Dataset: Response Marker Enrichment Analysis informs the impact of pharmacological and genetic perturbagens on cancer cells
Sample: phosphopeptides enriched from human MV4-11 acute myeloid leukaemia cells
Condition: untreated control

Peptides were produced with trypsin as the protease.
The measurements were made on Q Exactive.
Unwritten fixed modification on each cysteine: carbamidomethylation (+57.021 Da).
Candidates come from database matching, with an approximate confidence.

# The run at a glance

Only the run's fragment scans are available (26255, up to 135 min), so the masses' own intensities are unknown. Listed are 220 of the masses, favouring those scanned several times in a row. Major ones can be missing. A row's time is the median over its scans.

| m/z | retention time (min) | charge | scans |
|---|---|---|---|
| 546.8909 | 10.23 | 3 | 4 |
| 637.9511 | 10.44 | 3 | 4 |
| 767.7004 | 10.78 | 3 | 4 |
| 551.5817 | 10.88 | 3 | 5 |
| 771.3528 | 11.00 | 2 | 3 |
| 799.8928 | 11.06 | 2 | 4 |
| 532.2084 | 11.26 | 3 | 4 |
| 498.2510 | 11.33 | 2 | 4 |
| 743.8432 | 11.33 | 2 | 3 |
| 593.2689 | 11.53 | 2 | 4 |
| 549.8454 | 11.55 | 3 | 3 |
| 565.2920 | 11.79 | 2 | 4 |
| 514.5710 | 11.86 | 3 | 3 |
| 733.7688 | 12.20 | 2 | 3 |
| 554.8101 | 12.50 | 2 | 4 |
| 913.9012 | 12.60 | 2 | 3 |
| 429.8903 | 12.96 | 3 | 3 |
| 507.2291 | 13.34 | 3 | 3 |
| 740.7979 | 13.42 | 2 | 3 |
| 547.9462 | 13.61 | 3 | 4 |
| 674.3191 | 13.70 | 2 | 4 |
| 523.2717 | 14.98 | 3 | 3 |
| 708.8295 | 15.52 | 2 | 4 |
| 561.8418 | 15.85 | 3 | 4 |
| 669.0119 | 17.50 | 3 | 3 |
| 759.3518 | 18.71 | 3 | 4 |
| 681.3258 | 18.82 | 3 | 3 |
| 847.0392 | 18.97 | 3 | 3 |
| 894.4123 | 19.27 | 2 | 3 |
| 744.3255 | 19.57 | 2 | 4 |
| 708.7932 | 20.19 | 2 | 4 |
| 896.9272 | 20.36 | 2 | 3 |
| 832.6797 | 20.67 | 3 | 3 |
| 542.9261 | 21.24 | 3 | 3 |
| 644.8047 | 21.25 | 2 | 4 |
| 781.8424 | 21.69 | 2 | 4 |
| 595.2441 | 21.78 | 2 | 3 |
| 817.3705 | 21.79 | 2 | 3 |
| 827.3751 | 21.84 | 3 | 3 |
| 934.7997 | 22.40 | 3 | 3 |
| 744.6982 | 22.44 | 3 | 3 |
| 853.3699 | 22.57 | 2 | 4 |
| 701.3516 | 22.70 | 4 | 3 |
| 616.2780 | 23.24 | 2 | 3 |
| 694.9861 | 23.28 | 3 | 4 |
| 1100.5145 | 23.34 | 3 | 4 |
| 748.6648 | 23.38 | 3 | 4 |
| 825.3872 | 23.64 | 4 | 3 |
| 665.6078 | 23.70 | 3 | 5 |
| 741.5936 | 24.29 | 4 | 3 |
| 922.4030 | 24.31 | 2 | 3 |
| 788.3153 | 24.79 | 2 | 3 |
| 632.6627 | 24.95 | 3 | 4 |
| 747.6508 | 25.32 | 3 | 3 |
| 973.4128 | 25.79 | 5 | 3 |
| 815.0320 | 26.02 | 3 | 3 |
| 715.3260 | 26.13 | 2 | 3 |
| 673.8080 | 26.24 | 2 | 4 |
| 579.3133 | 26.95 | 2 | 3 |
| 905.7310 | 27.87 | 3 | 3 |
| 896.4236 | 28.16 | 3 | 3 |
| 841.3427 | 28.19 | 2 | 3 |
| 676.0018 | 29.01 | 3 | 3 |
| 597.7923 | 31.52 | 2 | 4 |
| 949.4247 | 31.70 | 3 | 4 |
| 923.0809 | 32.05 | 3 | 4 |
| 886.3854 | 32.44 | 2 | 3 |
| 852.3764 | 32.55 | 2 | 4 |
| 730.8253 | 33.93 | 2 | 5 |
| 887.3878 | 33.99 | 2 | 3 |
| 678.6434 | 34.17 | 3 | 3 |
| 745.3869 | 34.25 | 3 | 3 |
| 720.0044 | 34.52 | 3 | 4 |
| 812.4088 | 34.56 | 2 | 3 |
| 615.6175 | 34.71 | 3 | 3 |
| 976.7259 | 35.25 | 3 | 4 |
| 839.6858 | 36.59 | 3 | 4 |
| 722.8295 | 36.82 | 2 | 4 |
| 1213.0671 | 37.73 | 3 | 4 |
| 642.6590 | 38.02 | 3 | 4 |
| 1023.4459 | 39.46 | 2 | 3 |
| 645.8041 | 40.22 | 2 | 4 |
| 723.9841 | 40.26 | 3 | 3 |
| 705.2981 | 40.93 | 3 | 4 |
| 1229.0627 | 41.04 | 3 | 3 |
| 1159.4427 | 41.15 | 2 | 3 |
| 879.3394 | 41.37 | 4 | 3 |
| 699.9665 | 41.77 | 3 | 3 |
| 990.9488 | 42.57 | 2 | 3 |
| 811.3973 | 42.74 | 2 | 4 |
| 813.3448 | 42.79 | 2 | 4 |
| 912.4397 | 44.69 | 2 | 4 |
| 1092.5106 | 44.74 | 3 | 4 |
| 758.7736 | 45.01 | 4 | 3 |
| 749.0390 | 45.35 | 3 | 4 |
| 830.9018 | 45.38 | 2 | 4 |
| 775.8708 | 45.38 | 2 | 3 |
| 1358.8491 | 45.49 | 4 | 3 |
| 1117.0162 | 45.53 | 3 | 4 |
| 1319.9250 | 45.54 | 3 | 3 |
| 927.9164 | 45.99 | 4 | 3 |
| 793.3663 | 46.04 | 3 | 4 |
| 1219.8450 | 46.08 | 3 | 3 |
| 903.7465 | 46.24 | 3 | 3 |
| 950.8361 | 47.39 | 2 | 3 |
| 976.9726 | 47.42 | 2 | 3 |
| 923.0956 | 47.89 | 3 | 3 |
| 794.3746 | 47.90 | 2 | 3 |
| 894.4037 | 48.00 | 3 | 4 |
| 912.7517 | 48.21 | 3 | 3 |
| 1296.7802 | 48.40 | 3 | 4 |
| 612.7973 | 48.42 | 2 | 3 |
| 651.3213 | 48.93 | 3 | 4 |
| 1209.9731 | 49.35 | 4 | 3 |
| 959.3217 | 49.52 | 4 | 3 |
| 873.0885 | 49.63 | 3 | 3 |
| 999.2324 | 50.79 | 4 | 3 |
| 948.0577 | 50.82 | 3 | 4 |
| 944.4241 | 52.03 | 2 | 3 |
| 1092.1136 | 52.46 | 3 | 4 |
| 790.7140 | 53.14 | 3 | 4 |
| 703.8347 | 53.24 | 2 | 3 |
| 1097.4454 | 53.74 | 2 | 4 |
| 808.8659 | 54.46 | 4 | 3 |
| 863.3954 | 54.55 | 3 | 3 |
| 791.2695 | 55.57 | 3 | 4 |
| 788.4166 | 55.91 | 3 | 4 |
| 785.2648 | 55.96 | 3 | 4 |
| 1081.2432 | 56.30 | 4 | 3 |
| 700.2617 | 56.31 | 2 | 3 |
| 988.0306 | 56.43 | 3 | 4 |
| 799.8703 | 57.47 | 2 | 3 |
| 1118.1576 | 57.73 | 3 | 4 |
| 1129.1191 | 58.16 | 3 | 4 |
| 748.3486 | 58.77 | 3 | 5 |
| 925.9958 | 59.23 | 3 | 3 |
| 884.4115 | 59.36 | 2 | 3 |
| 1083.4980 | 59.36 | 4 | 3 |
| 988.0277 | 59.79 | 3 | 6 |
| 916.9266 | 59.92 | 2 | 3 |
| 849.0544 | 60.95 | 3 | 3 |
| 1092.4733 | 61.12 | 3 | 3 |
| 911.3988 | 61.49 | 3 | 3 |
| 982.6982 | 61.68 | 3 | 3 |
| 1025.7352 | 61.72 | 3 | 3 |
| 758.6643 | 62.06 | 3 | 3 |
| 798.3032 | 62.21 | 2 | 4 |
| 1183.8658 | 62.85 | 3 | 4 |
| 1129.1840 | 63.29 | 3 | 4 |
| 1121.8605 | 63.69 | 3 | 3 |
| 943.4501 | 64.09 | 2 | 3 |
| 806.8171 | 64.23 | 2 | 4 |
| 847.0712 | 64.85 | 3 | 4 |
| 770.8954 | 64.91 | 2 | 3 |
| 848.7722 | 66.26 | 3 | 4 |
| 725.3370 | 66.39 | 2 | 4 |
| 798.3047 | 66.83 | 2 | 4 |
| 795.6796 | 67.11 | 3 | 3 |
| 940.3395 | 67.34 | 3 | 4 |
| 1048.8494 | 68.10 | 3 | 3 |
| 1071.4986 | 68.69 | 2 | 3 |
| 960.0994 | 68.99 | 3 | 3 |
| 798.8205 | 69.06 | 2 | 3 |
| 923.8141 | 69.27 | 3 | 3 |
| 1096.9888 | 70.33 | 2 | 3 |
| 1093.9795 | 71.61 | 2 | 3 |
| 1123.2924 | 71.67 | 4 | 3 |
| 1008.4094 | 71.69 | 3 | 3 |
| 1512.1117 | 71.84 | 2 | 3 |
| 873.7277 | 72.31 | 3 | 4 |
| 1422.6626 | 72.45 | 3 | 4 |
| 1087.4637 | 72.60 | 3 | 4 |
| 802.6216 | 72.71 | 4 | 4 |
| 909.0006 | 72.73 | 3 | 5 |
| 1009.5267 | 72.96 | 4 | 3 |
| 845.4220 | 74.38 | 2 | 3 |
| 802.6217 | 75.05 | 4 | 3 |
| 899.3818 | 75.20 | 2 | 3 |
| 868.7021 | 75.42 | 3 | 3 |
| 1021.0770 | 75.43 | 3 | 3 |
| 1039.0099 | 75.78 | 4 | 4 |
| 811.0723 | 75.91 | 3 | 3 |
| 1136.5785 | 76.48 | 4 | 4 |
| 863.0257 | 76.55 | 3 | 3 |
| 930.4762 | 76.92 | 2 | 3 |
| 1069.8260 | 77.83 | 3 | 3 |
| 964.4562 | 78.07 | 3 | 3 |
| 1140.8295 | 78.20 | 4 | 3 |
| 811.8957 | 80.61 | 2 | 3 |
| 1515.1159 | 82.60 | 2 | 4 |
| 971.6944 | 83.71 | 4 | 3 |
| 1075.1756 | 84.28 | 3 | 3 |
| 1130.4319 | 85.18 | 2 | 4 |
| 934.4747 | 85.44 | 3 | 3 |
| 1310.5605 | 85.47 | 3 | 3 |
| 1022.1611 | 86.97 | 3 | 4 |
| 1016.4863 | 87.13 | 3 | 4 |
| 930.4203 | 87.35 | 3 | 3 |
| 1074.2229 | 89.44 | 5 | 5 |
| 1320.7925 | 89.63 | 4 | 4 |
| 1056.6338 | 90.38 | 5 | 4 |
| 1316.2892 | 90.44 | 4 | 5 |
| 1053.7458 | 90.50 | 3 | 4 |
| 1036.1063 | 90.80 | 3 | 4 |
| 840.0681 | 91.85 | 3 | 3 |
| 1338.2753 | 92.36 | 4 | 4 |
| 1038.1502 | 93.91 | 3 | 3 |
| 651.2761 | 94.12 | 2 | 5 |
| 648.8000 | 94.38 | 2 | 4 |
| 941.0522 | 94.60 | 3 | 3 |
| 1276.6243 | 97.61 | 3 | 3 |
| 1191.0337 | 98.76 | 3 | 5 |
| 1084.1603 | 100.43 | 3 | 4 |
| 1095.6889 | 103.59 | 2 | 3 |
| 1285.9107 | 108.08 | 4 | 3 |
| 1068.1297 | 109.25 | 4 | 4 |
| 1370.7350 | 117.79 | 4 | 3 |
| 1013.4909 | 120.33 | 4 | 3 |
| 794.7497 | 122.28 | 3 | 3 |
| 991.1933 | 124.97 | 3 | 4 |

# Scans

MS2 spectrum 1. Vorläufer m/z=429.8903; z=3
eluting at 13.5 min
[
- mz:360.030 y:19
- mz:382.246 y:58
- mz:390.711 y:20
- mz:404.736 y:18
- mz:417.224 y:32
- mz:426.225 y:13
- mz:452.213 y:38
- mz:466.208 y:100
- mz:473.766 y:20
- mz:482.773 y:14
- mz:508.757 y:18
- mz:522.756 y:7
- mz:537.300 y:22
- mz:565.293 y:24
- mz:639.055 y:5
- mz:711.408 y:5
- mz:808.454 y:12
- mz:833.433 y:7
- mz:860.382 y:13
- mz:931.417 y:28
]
Marked peaks: {"y7": 711.408, "y8 +P": 808.454, "y8(2+)": 404.736, "b7": 860.382, "b8 +A": 931.417, "b8(2+)": 466.208, "b9(2+) +I": 522.756, "b8-H3PO4": 833.433, "b8-H3PO4(2+)": 417.224, "b9-H3PO4(2+)": 473.766, "a3": 452.213}
Call: RRS(ph)PPADAIPK
Confidence: 99%
Source protein: Regulator of chromosome condensation (RCC1, P18754)

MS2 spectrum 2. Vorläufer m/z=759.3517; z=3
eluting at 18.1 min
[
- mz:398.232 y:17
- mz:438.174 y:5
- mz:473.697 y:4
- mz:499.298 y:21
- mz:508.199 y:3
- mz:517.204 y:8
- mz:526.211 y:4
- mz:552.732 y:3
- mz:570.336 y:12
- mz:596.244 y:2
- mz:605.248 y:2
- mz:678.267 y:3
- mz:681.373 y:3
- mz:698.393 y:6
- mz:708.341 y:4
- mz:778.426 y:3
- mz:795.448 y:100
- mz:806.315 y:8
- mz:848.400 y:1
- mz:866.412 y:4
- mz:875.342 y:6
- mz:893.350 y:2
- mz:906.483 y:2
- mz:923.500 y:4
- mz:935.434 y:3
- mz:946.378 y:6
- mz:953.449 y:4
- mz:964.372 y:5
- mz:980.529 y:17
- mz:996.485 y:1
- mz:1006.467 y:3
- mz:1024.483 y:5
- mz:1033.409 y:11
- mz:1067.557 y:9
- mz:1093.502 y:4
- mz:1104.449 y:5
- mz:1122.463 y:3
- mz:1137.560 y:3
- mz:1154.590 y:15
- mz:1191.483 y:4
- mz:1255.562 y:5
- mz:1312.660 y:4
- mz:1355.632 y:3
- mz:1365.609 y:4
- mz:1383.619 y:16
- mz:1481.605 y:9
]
Marked peaks: {"y4": 499.298, "y5 +A": 570.336, "y6 +Q": 698.393, "y7 +P": 795.448, "y7(2+)": 398.232, "y8 +Q": 923.500, "y9 +G": 980.529, "y10 +S": 1067.557, "y11 +S": 1154.590, "y13 +SA": 1312.660, "b5": 678.267, "b6 +Q": 806.315, "b7 +S": 893.350, "b9(2+) +AS": 526.211, "b10 +A": 1122.463, "b11(2+) +S": 605.248, "b14 +SGQ": 1481.605, "y6-NH3": 681.373, "y7-NH3": 778.426, "y8-NH3": 906.483, "y11-NH3": 1137.560, "b6-H3PO4": 708.341, "b7-H2O": 875.342, "b7-H2O(2+)": 438.174, "b8-H3PO4": 866.412, "b8-H2O": 946.378, "b8-H2O(2+)": 473.697, "b9-H3PO4": 953.449, "b9-H2O": 1033.409, "b9-H2O(2+)": 517.204, "b10-H3PO4": 1024.483, "b10-H2O": 1104.449, "b10-H2O(2+)": 552.732, "b11-H2O": 1191.483, "b11-H2O(2+)": 596.244, "b13-H3PO4": 1255.562, "b14-H3PO4": 1383.619}
Call: RPS(ph)QEQSASASSGQPQAPLNR
Confidence: 99%
Source protein: FK506-binding protein 15 (FKBP15, Q5T1M5)

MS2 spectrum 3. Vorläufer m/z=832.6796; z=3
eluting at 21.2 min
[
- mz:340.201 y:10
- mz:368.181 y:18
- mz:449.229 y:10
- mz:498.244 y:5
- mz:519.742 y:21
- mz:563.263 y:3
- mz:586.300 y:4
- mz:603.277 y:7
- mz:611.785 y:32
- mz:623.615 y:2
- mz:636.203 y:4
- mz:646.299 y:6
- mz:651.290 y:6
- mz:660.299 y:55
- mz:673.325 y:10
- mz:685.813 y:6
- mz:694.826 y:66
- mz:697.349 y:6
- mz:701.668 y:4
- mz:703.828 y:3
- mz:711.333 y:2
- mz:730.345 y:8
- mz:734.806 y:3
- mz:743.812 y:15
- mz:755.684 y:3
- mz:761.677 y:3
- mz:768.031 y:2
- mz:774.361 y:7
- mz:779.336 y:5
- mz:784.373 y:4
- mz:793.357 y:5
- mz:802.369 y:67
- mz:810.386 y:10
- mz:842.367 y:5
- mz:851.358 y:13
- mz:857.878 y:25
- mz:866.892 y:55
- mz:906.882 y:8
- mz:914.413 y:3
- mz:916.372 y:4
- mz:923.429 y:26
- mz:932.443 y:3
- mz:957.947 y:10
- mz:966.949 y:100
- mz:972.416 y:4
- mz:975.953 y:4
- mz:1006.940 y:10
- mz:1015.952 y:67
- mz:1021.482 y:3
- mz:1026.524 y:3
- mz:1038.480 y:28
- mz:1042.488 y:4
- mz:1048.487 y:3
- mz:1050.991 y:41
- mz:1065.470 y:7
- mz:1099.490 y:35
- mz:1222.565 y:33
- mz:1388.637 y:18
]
Marked peaks: {"y3 +HHR": 449.229, "y4 +H": 586.300, "y5 +S": 673.325, "y6 +H": 810.386, "y8 +PM": 1038.480, "y8(2+)": 519.742, "y9(2+) +S": 563.263, "y10 +P": 1222.565, "y10(2+)": 611.785, "y12(2+) +PS(ph)": 743.812, "y13(2+) +A": 779.336, "y15(2+) +GS": 851.358, "y17(2+) +LE": 972.416, "y18(2+) +S": 1015.952, "y19(2+) +V": 1065.470, "y6-NH3": 793.357, "y7-H2O": 923.429, "y10-NH3(2+)": 603.277, "y11-H3PO4(2+)": 646.299, "y12-H3PO4": 1388.637, "y12-H3PO4(2+)": 694.826, "y12-H2O(2+)": 734.806, "y13-H3PO4(2+)": 730.345, "y15-H3PO4(2+)": 802.369, "y15-H2O(2+)": 842.367, "y16-H3PO4(2+)": 866.892, "y18-H3PO4(2+)": 966.949, "y18-H2O(2+)": 1006.940, "b7-H3PO4": 697.349, "b18-H3PO4(2+)": 906.882}
Call: AQS(ph)VSLEGSAPS(ph)PSPMHSHHHR
Confidence: 98%
Source protein: RAS guanyl-releasing protein 2 (RASGRP2, Q7LDG7)

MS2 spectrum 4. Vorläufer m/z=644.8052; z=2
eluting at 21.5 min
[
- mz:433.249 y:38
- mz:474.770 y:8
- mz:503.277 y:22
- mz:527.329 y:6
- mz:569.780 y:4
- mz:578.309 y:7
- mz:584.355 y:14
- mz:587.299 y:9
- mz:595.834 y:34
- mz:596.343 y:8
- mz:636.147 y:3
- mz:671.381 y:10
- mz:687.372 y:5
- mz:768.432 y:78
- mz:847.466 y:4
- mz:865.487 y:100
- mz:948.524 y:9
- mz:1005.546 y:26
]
Marked peaks: {"y5": 527.329, "y6 +G": 584.355, "y7 +S": 671.381, "y8 +P": 768.432, "y9 +P": 865.487, "y9(2+)": 433.249, "y10-H3PO4": 948.524, "y10-H3PO4(2+)": 474.770, "y11-H3PO4": 1005.546, "y11-H3PO4(2+)": 503.277}
Call: GQGT(ph)PPSGPGVVR
Confidence: 99%
Source protein: Histone-lysine N-methyltransferase 2B (KMT2B, Q9UMN6)

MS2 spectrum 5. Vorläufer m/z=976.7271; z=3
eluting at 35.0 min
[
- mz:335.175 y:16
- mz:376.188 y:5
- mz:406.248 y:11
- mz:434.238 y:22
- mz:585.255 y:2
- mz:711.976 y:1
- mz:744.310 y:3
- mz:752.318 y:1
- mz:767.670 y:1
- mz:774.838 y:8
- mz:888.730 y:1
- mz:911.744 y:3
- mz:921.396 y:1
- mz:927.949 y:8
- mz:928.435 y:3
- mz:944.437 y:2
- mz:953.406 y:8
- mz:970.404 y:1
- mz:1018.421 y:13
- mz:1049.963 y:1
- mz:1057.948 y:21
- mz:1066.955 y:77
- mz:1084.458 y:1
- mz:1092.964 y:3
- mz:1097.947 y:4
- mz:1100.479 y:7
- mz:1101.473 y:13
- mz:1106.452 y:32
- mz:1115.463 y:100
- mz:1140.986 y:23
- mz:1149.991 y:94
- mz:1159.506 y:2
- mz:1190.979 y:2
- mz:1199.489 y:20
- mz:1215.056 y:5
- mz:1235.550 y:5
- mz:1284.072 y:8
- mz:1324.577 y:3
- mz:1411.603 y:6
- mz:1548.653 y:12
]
Marked peaks: {"y3 +NSR": 376.188, "y6 +FND": 752.318, "y8 +SN": 953.406, "y9 +F": 1100.479, "y11 +SH": 1324.577, "y12 +S": 1411.603, "y13 +H": 1548.653, "y13(2+)": 774.838, "y18(2+)": 1018.421, "y19(2+) +P": 1066.955, "y19-H2O(2+)": 1057.948, "y20-H3PO4(2+)": 1101.473, "y21-H3PO4(2+)": 1149.991, "b4-H3PO4": 335.175, "b5-H3PO4": 434.238, "int(PPSSTD)": 585.255}
Call: S(ph)PPAVPS(ph)PPSSTDHSSHFSNFNDNSR
Confidence: 90%
Source protein: Probable helicase with zinc finger domain (HELZ, P42694)

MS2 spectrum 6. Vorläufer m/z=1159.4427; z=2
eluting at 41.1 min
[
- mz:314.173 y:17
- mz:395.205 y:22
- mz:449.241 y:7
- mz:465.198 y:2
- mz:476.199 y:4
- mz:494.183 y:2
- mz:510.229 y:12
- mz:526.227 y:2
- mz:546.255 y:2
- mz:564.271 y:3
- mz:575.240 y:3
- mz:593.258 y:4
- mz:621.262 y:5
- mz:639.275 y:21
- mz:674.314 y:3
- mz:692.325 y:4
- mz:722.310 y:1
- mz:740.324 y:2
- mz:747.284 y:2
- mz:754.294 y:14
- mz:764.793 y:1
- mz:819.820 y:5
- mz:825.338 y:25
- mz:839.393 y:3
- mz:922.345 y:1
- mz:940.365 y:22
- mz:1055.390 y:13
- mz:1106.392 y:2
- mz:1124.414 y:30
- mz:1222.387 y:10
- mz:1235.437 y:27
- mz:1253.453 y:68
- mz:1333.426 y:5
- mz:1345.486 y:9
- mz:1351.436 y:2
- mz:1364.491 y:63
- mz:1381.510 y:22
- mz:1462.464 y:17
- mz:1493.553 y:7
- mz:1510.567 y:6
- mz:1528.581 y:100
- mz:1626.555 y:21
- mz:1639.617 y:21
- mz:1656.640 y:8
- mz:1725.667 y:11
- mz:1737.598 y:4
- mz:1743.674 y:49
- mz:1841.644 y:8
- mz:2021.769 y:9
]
Marked peaks: {"y3 +YGR": 395.205, "y4 +D": 510.229, "y5 +E": 639.275, "y6 +D": 754.294, "y7 +A": 825.338, "y8 +D": 940.365, "y9 +D": 1055.390, "y10 +S(ph)": 1222.387, "y11 +E": 1351.436, "y13 +FQ": 1626.555, "y15 +SQ": 1841.644, "b3 +VVD": 314.173, "b5 +YS": 564.271, "b6 +Q": 692.325, "b7 +F": 839.393, "b12": 1493.553, "y5-H2O": 621.262, "y8-H2O": 922.345, "y10-H3PO4": 1124.414, "y11-H3PO4": 1253.453, "y11-H2O": 1333.426, "y12-H3PO4": 1381.510, "y12-NH3": 1462.464, "y13-H3PO4": 1528.581, "y13-H3PO4(2+)": 764.793, "y14-H3PO4": 1656.640, "y14-NH3": 1737.598, "y15-H3PO4": 1743.674, "y17-H3PO4": 2021.769, "b5-H2O": 546.255, "b6-H2O": 674.314, "int(VDYS)": 465.198, "int(YSQF)": 526.227}
Call: VVDYSQFQES(ph)DDADEDYGR
Confidence: 99%
Source protein: Nuclear ubiquitous casein and cyclin-dependent kinase substrate 1 (NUCKS1, Q9H1E3)

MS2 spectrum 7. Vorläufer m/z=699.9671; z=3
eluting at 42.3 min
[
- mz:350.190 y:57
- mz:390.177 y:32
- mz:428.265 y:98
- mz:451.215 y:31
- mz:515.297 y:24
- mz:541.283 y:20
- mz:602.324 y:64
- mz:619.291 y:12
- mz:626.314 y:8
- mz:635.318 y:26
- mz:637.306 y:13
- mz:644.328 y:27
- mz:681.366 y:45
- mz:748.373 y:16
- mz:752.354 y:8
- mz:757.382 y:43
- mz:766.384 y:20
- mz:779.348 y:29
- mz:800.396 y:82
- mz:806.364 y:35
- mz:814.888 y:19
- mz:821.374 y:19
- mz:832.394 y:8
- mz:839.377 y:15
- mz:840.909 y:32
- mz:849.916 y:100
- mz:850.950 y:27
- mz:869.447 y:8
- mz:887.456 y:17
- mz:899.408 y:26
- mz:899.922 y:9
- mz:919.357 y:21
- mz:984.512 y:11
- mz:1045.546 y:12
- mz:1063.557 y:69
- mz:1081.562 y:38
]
Marked peaks: {"y4": 428.265, "y5 +S": 515.297, "y6 +S": 602.324, "y7(2+) +P": 350.190, "y9 +ST": 887.456, "y10 +P": 984.512, "y11 +P": 1081.562, "y11(2+)": 541.283, "y7-H2O": 681.366, "y9-H2O": 869.447, "y11-H2O": 1063.557, "y13-H3PO4(2+)": 644.328, "y15-H3PO4(2+)": 766.384, "y15-H2O(2+)": 806.364, "y17-H3PO4(2+)": 899.408, "b7-H3PO4": 752.354, "b8-H3PO4": 919.357}
Call: AMVS(ph)PFHS(ph)PPSTPSSPGVR
Confidence: 98%
Source protein: CapZ-interacting protein (RCSD1, Q6JBY9)

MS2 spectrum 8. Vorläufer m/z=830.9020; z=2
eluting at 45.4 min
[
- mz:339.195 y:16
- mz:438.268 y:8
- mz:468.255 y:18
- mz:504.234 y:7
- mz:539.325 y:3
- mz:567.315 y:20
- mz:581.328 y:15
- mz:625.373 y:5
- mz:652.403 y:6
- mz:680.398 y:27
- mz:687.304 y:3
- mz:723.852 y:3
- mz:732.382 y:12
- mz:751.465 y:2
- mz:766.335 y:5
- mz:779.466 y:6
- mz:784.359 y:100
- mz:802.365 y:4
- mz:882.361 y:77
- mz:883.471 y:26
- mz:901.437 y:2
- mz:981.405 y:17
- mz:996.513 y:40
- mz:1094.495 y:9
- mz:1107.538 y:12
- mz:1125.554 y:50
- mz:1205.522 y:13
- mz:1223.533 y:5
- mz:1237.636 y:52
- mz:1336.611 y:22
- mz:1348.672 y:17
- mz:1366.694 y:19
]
Marked peaks: {"y8": 981.405, "y9 +I": 1094.495, "y10 +E": 1223.533, "y11 +L": 1336.611, "b4": 438.268, "b5 +E": 567.315, "b6 +I": 680.398, "b7 +V": 779.466, "y6-H3PO4": 687.304, "y7-H3PO4": 784.359, "y9-H3PO4": 996.513, "y10-H3PO4": 1125.554, "y10-H2O": 1205.522, "y12-H3PO4": 1366.694, "y13-H3PO4(2+)": 732.382, "a6": 652.403, "int(PQLEI)": 581.328}
Call: VPQLEIVPNS(ph)AEER
Confidence: 99%
Source protein: Alpha-S1-casein (CSN1S1, P02662, Bos taurus), a common contaminant

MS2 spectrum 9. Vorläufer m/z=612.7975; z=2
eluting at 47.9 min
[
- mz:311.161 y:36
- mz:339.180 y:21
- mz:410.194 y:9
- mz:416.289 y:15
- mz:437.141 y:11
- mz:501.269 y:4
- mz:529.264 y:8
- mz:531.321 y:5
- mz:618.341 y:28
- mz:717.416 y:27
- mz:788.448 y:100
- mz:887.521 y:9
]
Marked peaks: {"y4": 416.289, "y5 +D": 531.321, "y6 +S": 618.341, "y7 +V": 717.416, "y8 +A": 788.448, "y9 +V": 887.521, "b4": 437.141}
Call: (ac)-AS(ph)GVAVSDGVIK
Confidence: 99%
Source protein: Cofilin-1 (CFL1, P23528)

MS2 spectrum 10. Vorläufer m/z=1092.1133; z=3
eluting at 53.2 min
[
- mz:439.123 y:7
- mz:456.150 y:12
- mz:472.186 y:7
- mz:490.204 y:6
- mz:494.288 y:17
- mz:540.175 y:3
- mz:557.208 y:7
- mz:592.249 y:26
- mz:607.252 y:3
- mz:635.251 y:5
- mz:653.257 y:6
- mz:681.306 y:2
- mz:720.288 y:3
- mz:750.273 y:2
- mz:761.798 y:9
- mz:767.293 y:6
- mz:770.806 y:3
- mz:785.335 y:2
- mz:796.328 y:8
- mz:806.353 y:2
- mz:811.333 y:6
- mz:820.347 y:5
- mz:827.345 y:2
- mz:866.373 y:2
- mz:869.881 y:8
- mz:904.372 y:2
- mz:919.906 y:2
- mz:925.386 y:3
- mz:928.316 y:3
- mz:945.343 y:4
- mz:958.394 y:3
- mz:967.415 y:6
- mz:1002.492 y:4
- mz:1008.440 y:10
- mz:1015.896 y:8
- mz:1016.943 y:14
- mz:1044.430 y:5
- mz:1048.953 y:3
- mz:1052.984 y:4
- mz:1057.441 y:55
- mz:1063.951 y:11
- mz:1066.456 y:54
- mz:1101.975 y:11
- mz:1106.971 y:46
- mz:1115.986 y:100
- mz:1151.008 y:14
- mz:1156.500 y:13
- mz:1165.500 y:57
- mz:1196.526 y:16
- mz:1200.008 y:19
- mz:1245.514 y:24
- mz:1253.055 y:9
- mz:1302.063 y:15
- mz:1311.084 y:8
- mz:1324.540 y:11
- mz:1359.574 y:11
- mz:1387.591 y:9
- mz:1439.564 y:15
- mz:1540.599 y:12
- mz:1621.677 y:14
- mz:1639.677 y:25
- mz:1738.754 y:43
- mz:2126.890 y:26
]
Marked peaks: {"y3 +YNC": 456.150, "y4 +T": 557.208, "y7 +CLD": 945.343, "y8 +V": 1044.430, "y11 +DTV": 1359.574, "y13 +FD": 1621.677, "b5": 592.249, "b12": 1387.591, "b14(2+) +EH": 827.345, "b16(2+) +FD": 958.394, "b17(2+) +D": 1015.896, "b20(2+) +TVV": 1165.500, "b21(2+) +C": 1245.514, "b22(2+) +L": 1302.063, "y3-NH3": 439.123, "y4-NH3": 540.175, "y6-H2O": 767.293, "y7-NH3": 928.316, "b18-H2O(2+)": 1057.441, "b19-H2O(2+)": 1106.971, "b20-H2O(2+)": 1156.500, "b21-H3PO4(2+)": 1196.526, "b22-H3PO4(2+)": 1253.055, "int(PPVEEE)": 681.306}
Call: AKS(ph)PQPPVEEEDEHFDDTVVCLDTYNC
Confidence: 90%
Source protein: Heterogeneous nuclear ribonucleoprotein U (HNRNPU, Q00839)

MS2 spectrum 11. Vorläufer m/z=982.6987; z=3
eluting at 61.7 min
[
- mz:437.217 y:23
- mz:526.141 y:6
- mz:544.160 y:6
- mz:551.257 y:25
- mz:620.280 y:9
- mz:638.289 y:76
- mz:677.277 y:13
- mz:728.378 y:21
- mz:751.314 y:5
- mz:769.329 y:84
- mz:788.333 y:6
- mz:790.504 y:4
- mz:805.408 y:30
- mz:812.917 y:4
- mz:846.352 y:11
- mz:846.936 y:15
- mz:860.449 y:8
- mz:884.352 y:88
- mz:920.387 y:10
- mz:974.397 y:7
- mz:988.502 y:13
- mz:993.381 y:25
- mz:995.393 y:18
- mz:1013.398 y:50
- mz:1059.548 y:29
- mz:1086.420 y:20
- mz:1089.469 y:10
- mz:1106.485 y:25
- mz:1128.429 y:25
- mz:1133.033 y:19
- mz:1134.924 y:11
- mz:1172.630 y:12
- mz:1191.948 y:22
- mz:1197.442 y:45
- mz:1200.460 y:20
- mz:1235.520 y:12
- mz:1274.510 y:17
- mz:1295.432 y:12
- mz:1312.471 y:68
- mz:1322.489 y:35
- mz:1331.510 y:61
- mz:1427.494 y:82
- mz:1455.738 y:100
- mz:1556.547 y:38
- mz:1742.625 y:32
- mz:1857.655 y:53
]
Marked peaks: {"y3 +FDR": 437.217, "y4 +N": 551.257, "y5 +S": 638.289, "y6 +M": 769.329, "y7 +D": 884.352, "y8 +E": 1013.398, "y9 +D": 1128.429, "y10 +S(ph)": 1295.432, "b6": 677.277, "b9 +WKD": 1106.485, "y5-H2O": 620.280, "y6-H2O": 751.314, "y8-H2O": 995.393, "y10-H3PO4": 1197.442, "y11-H3PO4": 1312.471, "y12-H3PO4": 1427.494, "y13-H3PO4": 1556.547, "y14-H3PO4": 1742.625, "y15-H3PO4": 1857.655, "y16-H3PO4(2+)": 993.381, "y17-H3PO4(2+)": 1086.420, "y19-H3PO4(2+)": 1200.460, "y21-H3PO4(2+)": 1331.510, "b7-NH3": 846.352, "b9-NH3": 1089.469}
Call: SVDFNNWKDWEDDS(ph)DEDMSNFDR
Confidence: 99%
Source protein: Prostaglandin E synthase 3 (PTGES3, Q15185)

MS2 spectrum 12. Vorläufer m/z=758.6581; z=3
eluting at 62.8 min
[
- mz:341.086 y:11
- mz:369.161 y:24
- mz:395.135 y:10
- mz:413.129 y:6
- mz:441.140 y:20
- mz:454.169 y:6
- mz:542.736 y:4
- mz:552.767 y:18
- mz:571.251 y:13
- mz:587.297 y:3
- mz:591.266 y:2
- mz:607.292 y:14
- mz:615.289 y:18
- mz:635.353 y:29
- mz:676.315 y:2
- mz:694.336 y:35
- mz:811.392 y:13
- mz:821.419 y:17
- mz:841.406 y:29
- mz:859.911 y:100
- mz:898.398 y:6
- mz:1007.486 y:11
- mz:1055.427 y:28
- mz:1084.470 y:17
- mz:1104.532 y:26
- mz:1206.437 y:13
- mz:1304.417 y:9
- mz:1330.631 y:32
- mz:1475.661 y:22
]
Marked peaks: {"y5": 635.353, "y7 +GE": 821.419, "y9 +GE": 1007.486, "y10 +P": 1104.532, "y10(2+)": 552.767, "y12 +PE": 1330.631, "y15(2+) +GPH": 811.392, "y16(2+) +P": 859.911, "b19-H2O(2+)": 1055.427, "a3": 413.129, "int(PGPHPE)": 615.289}
Call: CLS(ph)DPGPHPEPGEGEPFFPK
Confidence: 90%
Source protein: Sodium/hydrogen exchanger 1 (SLC9A1, P19634)

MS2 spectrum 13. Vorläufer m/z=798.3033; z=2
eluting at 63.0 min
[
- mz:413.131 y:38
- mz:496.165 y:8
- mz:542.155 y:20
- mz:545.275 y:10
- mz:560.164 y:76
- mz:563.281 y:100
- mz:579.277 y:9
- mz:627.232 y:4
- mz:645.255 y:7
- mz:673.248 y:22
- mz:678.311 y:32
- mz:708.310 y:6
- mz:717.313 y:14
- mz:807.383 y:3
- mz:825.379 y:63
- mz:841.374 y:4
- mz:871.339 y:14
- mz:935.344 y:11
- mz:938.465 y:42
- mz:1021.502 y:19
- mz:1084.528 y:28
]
Marked peaks: {"y5": 563.281, "y6 +D": 678.311, "y7 +F": 825.379, "y8 +I": 938.465, "y5-H2O": 545.275, "y7-H2O": 807.383, "y9-CH4SO": 1021.502, "b4-H3PO4": 413.131, "b5-H3PO4": 560.164, "b6-H3PO4": 673.248, "b8-H3PO4": 935.344}
Call: (ac)-S(ph)GDEM(ox)IFDPTMSK
Confidence: 90%
Source protein: Eukaryotic translation initiation factor 2 subunit 2 (EIF2S2, P20042)

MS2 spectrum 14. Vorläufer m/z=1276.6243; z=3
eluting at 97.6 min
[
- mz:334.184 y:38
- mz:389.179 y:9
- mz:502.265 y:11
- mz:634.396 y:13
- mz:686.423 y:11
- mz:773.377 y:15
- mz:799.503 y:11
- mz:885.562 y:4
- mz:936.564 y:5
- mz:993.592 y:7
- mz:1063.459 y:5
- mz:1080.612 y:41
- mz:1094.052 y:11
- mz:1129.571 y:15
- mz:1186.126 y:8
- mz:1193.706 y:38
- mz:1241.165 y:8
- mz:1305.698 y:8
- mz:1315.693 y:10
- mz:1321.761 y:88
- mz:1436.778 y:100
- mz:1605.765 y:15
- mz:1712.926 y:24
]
Marked peaks: {"y6": 686.423, "y7 +L": 799.503, "y8 +H": 936.564, "y9 +G": 993.592, "y10 +S": 1080.612, "y11 +L": 1193.706, "y13 +GA": 1321.761, "y14 +D": 1436.778, "y16 +YI": 1712.926, "b5-H2O": 502.265, "b8-H2O": 773.377}
Call: GYLVSVDGYMNMQLANTEEYIDGALSGHLGEVLIR
Confidence: 90%
Source protein: Small nuclear ribonucleoprotein F (SNRPF, P62306)

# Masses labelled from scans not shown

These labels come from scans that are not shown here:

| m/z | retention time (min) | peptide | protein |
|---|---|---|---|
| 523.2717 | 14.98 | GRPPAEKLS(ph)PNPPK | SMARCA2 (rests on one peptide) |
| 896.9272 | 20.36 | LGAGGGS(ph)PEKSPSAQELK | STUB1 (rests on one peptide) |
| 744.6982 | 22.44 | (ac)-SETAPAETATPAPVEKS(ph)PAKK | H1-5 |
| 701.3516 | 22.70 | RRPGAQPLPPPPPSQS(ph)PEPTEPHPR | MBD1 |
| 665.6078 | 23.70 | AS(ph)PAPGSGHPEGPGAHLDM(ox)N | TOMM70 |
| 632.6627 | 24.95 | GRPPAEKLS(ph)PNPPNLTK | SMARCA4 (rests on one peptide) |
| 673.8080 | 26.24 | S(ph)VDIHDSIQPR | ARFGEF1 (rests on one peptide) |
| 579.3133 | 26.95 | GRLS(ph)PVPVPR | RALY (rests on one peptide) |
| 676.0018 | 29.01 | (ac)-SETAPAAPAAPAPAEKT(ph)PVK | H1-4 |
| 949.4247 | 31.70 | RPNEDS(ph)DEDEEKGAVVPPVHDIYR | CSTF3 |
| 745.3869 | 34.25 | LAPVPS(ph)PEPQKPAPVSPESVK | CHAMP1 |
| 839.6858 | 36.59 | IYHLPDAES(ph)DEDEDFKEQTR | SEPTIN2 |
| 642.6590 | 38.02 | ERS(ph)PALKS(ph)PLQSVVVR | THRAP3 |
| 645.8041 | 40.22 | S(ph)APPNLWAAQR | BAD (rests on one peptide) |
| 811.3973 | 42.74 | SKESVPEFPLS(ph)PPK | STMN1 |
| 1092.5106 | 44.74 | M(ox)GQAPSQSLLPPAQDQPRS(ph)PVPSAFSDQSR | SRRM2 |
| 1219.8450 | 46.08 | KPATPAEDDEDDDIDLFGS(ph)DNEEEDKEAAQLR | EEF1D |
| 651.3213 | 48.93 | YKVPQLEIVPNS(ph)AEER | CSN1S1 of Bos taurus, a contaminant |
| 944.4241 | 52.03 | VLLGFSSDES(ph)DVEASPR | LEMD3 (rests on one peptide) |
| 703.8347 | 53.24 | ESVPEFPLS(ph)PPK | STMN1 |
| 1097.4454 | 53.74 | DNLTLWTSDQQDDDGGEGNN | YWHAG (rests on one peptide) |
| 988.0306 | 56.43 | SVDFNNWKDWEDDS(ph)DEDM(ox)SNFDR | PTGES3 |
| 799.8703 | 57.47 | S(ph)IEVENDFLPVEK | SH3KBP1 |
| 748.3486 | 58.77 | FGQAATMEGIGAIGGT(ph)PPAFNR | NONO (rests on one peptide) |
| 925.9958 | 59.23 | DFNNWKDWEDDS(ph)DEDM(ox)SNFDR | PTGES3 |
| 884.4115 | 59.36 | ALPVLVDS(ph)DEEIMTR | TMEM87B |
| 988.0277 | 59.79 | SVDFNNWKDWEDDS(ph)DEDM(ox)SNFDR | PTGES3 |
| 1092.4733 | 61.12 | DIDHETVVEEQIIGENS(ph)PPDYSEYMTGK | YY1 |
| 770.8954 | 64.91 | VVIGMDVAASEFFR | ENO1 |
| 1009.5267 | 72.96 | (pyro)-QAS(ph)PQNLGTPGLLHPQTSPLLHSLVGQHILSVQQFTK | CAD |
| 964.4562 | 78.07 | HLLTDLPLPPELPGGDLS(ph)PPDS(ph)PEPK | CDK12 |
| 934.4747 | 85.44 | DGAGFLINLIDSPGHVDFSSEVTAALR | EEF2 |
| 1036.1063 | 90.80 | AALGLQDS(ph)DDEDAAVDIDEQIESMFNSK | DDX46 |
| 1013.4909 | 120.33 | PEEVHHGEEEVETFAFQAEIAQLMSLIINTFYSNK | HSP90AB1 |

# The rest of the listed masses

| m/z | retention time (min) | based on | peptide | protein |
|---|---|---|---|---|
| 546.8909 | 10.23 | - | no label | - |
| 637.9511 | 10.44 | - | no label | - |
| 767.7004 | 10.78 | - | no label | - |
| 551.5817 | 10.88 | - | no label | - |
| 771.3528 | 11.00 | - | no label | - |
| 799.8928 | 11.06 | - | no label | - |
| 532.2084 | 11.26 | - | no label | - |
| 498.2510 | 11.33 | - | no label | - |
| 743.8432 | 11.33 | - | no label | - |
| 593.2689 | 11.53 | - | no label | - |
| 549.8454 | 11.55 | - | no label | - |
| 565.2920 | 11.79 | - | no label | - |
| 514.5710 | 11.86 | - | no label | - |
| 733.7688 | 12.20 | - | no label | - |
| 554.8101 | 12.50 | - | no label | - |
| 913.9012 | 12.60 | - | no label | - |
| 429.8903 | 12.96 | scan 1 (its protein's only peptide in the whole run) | RRS(ph)PPADAIPK | RCC1 (rests on one peptide) |
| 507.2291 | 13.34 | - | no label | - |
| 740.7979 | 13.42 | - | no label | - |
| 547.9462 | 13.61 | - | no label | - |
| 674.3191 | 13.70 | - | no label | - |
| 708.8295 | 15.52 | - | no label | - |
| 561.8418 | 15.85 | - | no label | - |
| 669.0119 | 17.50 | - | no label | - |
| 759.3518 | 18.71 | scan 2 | RPS(ph)QEQSASASSGQPQAPLNR | FKBP15 |
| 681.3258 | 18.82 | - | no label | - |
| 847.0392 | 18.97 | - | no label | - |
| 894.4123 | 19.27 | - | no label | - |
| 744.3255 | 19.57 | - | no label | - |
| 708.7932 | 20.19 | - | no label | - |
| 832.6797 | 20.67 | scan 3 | AQS(ph)VSLEGSAPS(ph)PSPMHSHHHR | RASGRP2 |
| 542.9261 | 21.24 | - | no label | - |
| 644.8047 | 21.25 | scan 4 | GQGT(ph)PPSGPGVVR | KMT2B |
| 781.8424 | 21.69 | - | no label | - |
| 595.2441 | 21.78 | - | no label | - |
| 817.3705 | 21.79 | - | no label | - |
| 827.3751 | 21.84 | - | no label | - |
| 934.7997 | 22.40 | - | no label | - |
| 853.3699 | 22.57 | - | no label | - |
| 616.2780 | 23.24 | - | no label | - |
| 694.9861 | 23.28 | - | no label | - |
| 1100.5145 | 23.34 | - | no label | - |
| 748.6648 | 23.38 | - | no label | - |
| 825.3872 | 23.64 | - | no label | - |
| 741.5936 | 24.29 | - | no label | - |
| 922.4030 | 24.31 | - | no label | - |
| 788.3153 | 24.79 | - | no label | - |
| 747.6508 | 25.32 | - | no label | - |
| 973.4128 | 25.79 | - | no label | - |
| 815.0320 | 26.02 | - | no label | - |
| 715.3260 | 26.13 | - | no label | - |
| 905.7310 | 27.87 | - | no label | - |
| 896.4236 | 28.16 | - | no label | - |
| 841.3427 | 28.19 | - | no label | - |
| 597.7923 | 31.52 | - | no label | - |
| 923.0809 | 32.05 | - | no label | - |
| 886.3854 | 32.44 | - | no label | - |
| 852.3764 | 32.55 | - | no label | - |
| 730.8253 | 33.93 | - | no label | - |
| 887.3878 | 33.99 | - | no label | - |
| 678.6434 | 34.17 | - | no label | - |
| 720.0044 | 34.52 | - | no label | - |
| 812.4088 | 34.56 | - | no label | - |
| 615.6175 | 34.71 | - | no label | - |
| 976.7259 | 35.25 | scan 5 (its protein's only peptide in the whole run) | S(ph)PPAVPS(ph)PPSSTDHSSHFSNFNDNSR | HELZ (rests on one peptide) |
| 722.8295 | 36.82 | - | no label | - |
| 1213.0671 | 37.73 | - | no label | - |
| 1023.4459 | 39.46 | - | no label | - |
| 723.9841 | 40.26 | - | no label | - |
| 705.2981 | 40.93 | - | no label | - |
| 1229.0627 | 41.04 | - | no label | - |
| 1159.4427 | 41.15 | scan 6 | VVDYSQFQES(ph)DDADEDYGR | NUCKS1 |
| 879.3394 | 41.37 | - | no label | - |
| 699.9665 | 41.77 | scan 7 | AMVS(ph)PFHS(ph)PPSTPSSPGVR | RCSD1 |
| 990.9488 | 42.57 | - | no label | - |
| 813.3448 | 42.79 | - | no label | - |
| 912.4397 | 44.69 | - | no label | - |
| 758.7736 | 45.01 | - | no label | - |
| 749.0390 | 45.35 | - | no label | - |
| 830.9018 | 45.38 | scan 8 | VPQLEIVPNS(ph)AEER | CSN1S1 of Bos taurus, a contaminant |
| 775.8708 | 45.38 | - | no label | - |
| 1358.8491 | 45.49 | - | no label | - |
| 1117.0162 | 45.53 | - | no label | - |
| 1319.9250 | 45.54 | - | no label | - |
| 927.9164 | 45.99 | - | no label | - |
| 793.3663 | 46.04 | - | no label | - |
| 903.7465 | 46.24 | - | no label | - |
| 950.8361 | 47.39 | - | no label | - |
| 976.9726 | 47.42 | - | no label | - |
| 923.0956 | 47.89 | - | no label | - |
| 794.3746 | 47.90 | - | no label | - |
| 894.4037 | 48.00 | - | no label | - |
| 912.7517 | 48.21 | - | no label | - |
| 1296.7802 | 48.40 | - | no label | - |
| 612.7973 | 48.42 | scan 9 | (ac)-AS(ph)GVAVSDGVIK | CFL1 |
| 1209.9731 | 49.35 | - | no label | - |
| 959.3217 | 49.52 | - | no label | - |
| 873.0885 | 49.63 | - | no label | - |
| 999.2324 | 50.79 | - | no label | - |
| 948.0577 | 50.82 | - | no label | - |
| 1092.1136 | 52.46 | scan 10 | AKS(ph)PQPPVEEEDEHFDDTVVCLDTYNC | HNRNPU |
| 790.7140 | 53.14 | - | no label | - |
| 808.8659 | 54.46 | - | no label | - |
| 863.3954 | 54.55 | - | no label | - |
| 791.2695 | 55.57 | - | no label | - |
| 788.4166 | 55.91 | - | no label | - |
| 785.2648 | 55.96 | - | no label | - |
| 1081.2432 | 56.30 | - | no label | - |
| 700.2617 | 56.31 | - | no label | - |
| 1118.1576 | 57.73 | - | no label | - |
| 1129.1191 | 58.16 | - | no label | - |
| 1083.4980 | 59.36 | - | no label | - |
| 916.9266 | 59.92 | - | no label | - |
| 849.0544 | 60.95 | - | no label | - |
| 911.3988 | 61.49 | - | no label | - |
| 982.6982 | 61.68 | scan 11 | SVDFNNWKDWEDDS(ph)DEDMSNFDR | PTGES3 |
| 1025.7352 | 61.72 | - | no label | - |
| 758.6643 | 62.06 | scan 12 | CLS(ph)DPGPHPEPGEGEPFFPK | SLC9A1 |
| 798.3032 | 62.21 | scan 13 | (ac)-S(ph)GDEM(ox)IFDPTMSK | EIF2S2 |
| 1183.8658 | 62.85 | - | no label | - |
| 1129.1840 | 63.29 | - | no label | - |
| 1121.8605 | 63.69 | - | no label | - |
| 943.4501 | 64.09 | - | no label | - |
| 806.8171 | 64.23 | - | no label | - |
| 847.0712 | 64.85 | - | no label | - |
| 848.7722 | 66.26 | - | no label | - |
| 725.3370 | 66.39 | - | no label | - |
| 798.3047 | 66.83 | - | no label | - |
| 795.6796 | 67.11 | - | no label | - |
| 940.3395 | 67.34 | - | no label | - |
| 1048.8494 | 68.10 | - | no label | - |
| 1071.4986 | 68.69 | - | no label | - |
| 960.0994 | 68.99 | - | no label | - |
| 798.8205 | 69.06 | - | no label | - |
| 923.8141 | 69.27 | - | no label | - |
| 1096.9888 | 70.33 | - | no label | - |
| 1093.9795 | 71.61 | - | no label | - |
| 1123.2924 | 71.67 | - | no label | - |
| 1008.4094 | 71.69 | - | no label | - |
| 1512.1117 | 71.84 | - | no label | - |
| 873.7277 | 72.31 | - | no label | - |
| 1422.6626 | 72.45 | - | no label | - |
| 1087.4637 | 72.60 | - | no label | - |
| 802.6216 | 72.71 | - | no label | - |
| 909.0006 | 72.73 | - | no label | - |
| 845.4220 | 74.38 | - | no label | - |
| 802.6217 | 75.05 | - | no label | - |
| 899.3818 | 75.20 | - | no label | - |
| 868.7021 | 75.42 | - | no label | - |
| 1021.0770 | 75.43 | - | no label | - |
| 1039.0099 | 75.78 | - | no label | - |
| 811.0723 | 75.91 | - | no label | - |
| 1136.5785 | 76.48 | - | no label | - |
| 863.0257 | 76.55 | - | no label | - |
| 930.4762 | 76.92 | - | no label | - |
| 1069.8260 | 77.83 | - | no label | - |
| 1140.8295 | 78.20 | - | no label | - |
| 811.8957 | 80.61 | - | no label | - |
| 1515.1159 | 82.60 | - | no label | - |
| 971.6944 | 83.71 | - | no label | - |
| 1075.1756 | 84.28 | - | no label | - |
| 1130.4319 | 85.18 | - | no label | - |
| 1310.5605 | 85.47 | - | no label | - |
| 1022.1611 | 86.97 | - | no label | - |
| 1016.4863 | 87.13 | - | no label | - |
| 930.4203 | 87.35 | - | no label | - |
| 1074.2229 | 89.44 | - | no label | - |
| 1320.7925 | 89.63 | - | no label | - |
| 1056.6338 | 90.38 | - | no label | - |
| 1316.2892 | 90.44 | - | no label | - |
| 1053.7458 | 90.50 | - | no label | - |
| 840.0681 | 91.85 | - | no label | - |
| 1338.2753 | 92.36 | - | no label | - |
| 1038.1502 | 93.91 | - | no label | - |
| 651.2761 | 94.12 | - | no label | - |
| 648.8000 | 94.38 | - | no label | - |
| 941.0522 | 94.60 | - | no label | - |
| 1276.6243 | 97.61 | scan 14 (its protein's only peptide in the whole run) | GYLVSVDGYMNMQLANTEEYIDGALSGHLGEVLIR | SNRPF (rests on one peptide) |
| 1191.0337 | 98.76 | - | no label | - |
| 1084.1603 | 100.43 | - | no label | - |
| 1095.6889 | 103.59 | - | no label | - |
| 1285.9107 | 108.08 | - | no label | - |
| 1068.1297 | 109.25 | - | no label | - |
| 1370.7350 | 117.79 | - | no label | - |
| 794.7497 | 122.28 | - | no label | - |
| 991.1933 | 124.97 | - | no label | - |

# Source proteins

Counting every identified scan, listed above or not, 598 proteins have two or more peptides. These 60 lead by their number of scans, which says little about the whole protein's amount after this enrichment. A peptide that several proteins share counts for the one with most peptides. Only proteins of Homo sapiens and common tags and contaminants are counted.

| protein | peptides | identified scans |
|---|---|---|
| Nucleophosmin (NPM1, P06748) | 13 | 258 |
| Serine/arginine repetitive matrix protein 2 (SRRM2, Q9UQ35) | 43 | 130 |
| Heat shock cognate 71 kDa protein (HSPA8, P11142) | 9 | 65 |
| Eukaryotic translation initiation factor 4E-binding protein 1 (EIF4EBP1, Q13541) | 8 | 62 |
| Transcription intermediary factor 1-beta (TRIM28, Q13263) | 9 | 58 |
| Lymphocyte-specific protein 1 (LSP1, P33241) | 5 | 52 |
| Prostaglandin E synthase 3 (PTGES3, Q15185) | 5 | 39 |
| Bcl-2-associated transcription factor 1 (BCLAF1, Q9NYF8) | 10 | 36 |
| Heat shock protein HSP 90-beta (HSP90AB1, P08238) | 6 | 35 |
| Serine/arginine repetitive matrix protein 1 (SRRM1, Q8IYB3) | 13 | 34 |
| Alpha-2-HS-glycoprotein (AHSG, P12763, Bos taurus), a common contaminant | 2 | 33 |
| Heterogeneous nuclear ribonucleoprotein U (HNRNPU, Q00839) | 10 | 32 |
| Protein LSM14 homolog A (LSM14A, Q8ND56) | 8 | 31 |
| Stathmin (STMN1, P16949) | 6 | 30 |
| Retinoblastoma-associated protein (RB1, P06400) | 9 | 28 |
| CapZ-interacting protein (RCSD1, Q6JBY9) | 8 | 28 |
| Interferon regulatory factor 2-binding protein 2 (IRF2BP2, Q7Z5L9) | 7 | 28 |
| La-related protein 1 (LARP1, Q6PKG0) | 12 | 26 |
| Ubiquitin-associated protein 2-like (UBAP2L, Q14157) | 8 | 25 |
| Rho GTPase-activating protein 45 (ARHGAP45, Q92619) | 8 | 24 |
| Actin, cytoplasmic 1 (ACTB, P60709) | 9 | 21 |
| AT-rich interactive domain-containing protein 1A (ARID1A, O14497) | 6 | 21 |
| Eukaryotic translation initiation factor 2 subunit 2 (EIF2S2, P20042) | 3 | 21 |
| Chromosome alignment-maintaining phosphoprotein 1 (CHAMP1, Q96JM3) | 10 | 20 |
| Alpha-enolase (ENO1, P06733) | 9 | 20 |
| Rho GTPase-activating protein 17 (ARHGAP17, Q68EM7) | 5 | 20 |
| Forkhead box protein K1 (FOXK1, P85037) | 5 | 19 |
| Poly(rC)-binding protein 1 (PCBP1, Q15365) | 3 | 19 |
| Rho guanine nucleotide exchange factor 2 (ARHGEF2, Q92974) | 3 | 19 |
| KH domain-containing, RNA-binding, signal transduction-associated protein 1 (KHDRBS1, Q07666) | 2 | 19 |
| Mitochondrial import receptor subunit TOM70 (TOMM70, O94826) | 2 | 19 |
| Protein scribble homolog (SCRIB, Q14160) | 6 | 18 |
| Histone H1.5 (H1-5, P16401) | 2 | 18 |
| Eukaryotic translation initiation factor 3 subunit J (EIF3J, O75822) | 2 | 18 |
| Thyroid hormone receptor-associated protein 3 (THRAP3, Q9Y2W1) | 8 | 17 |
| Elongation factor 1-alpha 1 (EEF1A1, P68104) (or a close relative) | 5 | 17 |
| Bridging integrator 2 (BIN2, Q9UBW5) | 7 | 16 |
| Elongation factor 1-delta (EEF1D, P29692) | 3 | 16 |
| TP53-binding protein 1 (TP53BP1, Q12888) | 9 | 15 |
| Treacle protein (TCOF1, Q13428) | 9 | 15 |
| RalBP1-associated Eps domain-containing protein 1 (REPS1, Q96D71) | 6 | 15 |
| DNA topoisomerase 2-beta (TOP2B, Q02880) | 6 | 15 |
| Extended synaptotagmin-2 (ESYT2, A0FGR8) | 3 | 15 |
| Poly(rC)-binding protein 2 (PCBP2, Q15366) | 3 | 15 |
| Ras GTPase-activating protein-binding protein 1 (G3BP1, Q13283) | 2 | 15 |
| Alpha-S1-casein (CSN1S1, P02662, Bos taurus), a common contaminant | 2 | 15 |
| Zyxin (ZYX, Q15942) | 9 | 14 |
| Nucleoprotein TPR (TPR, P12270) | 9 | 14 |
| DNA replication licensing factor MCM2 (MCM2, P49736) | 5 | 14 |
| Elongation factor 2 (EEF2, P13639) | 7 | 13 |
| Microtubule-associated protein 4 (MAP4, P27816) | 7 | 13 |
| Large ribosomal subunit protein P2 (RPLP2, P05387) | 5 | 13 |
| Coiled-coil domain-containing protein 86 (CCDC86, Q9H6F5) | 5 | 13 |
| Heterogeneous nuclear ribonucleoprotein K (HNRNPK, P61978) | 5 | 13 |
| Heat shock protein HSP 90-alpha (HSP90AA1, P07900) | 2 | 13 |
| Protein SON (SON, P18583) | 6 | 12 |
| Protein transport protein Sec16A (SEC16A, O15027) | 6 | 12 |
| Ataxin-2-like protein (ATXN2L, Q8WWM7) | 5 | 12 |
| Heterogeneous nuclear ribonucleoprotein U-like protein 1 (HNRNPUL1, Q9BUJ2) | 5 | 12 |
| ATP-binding cassette sub-family F member 1 (ABCF1, Q8NE71) | 5 | 12 |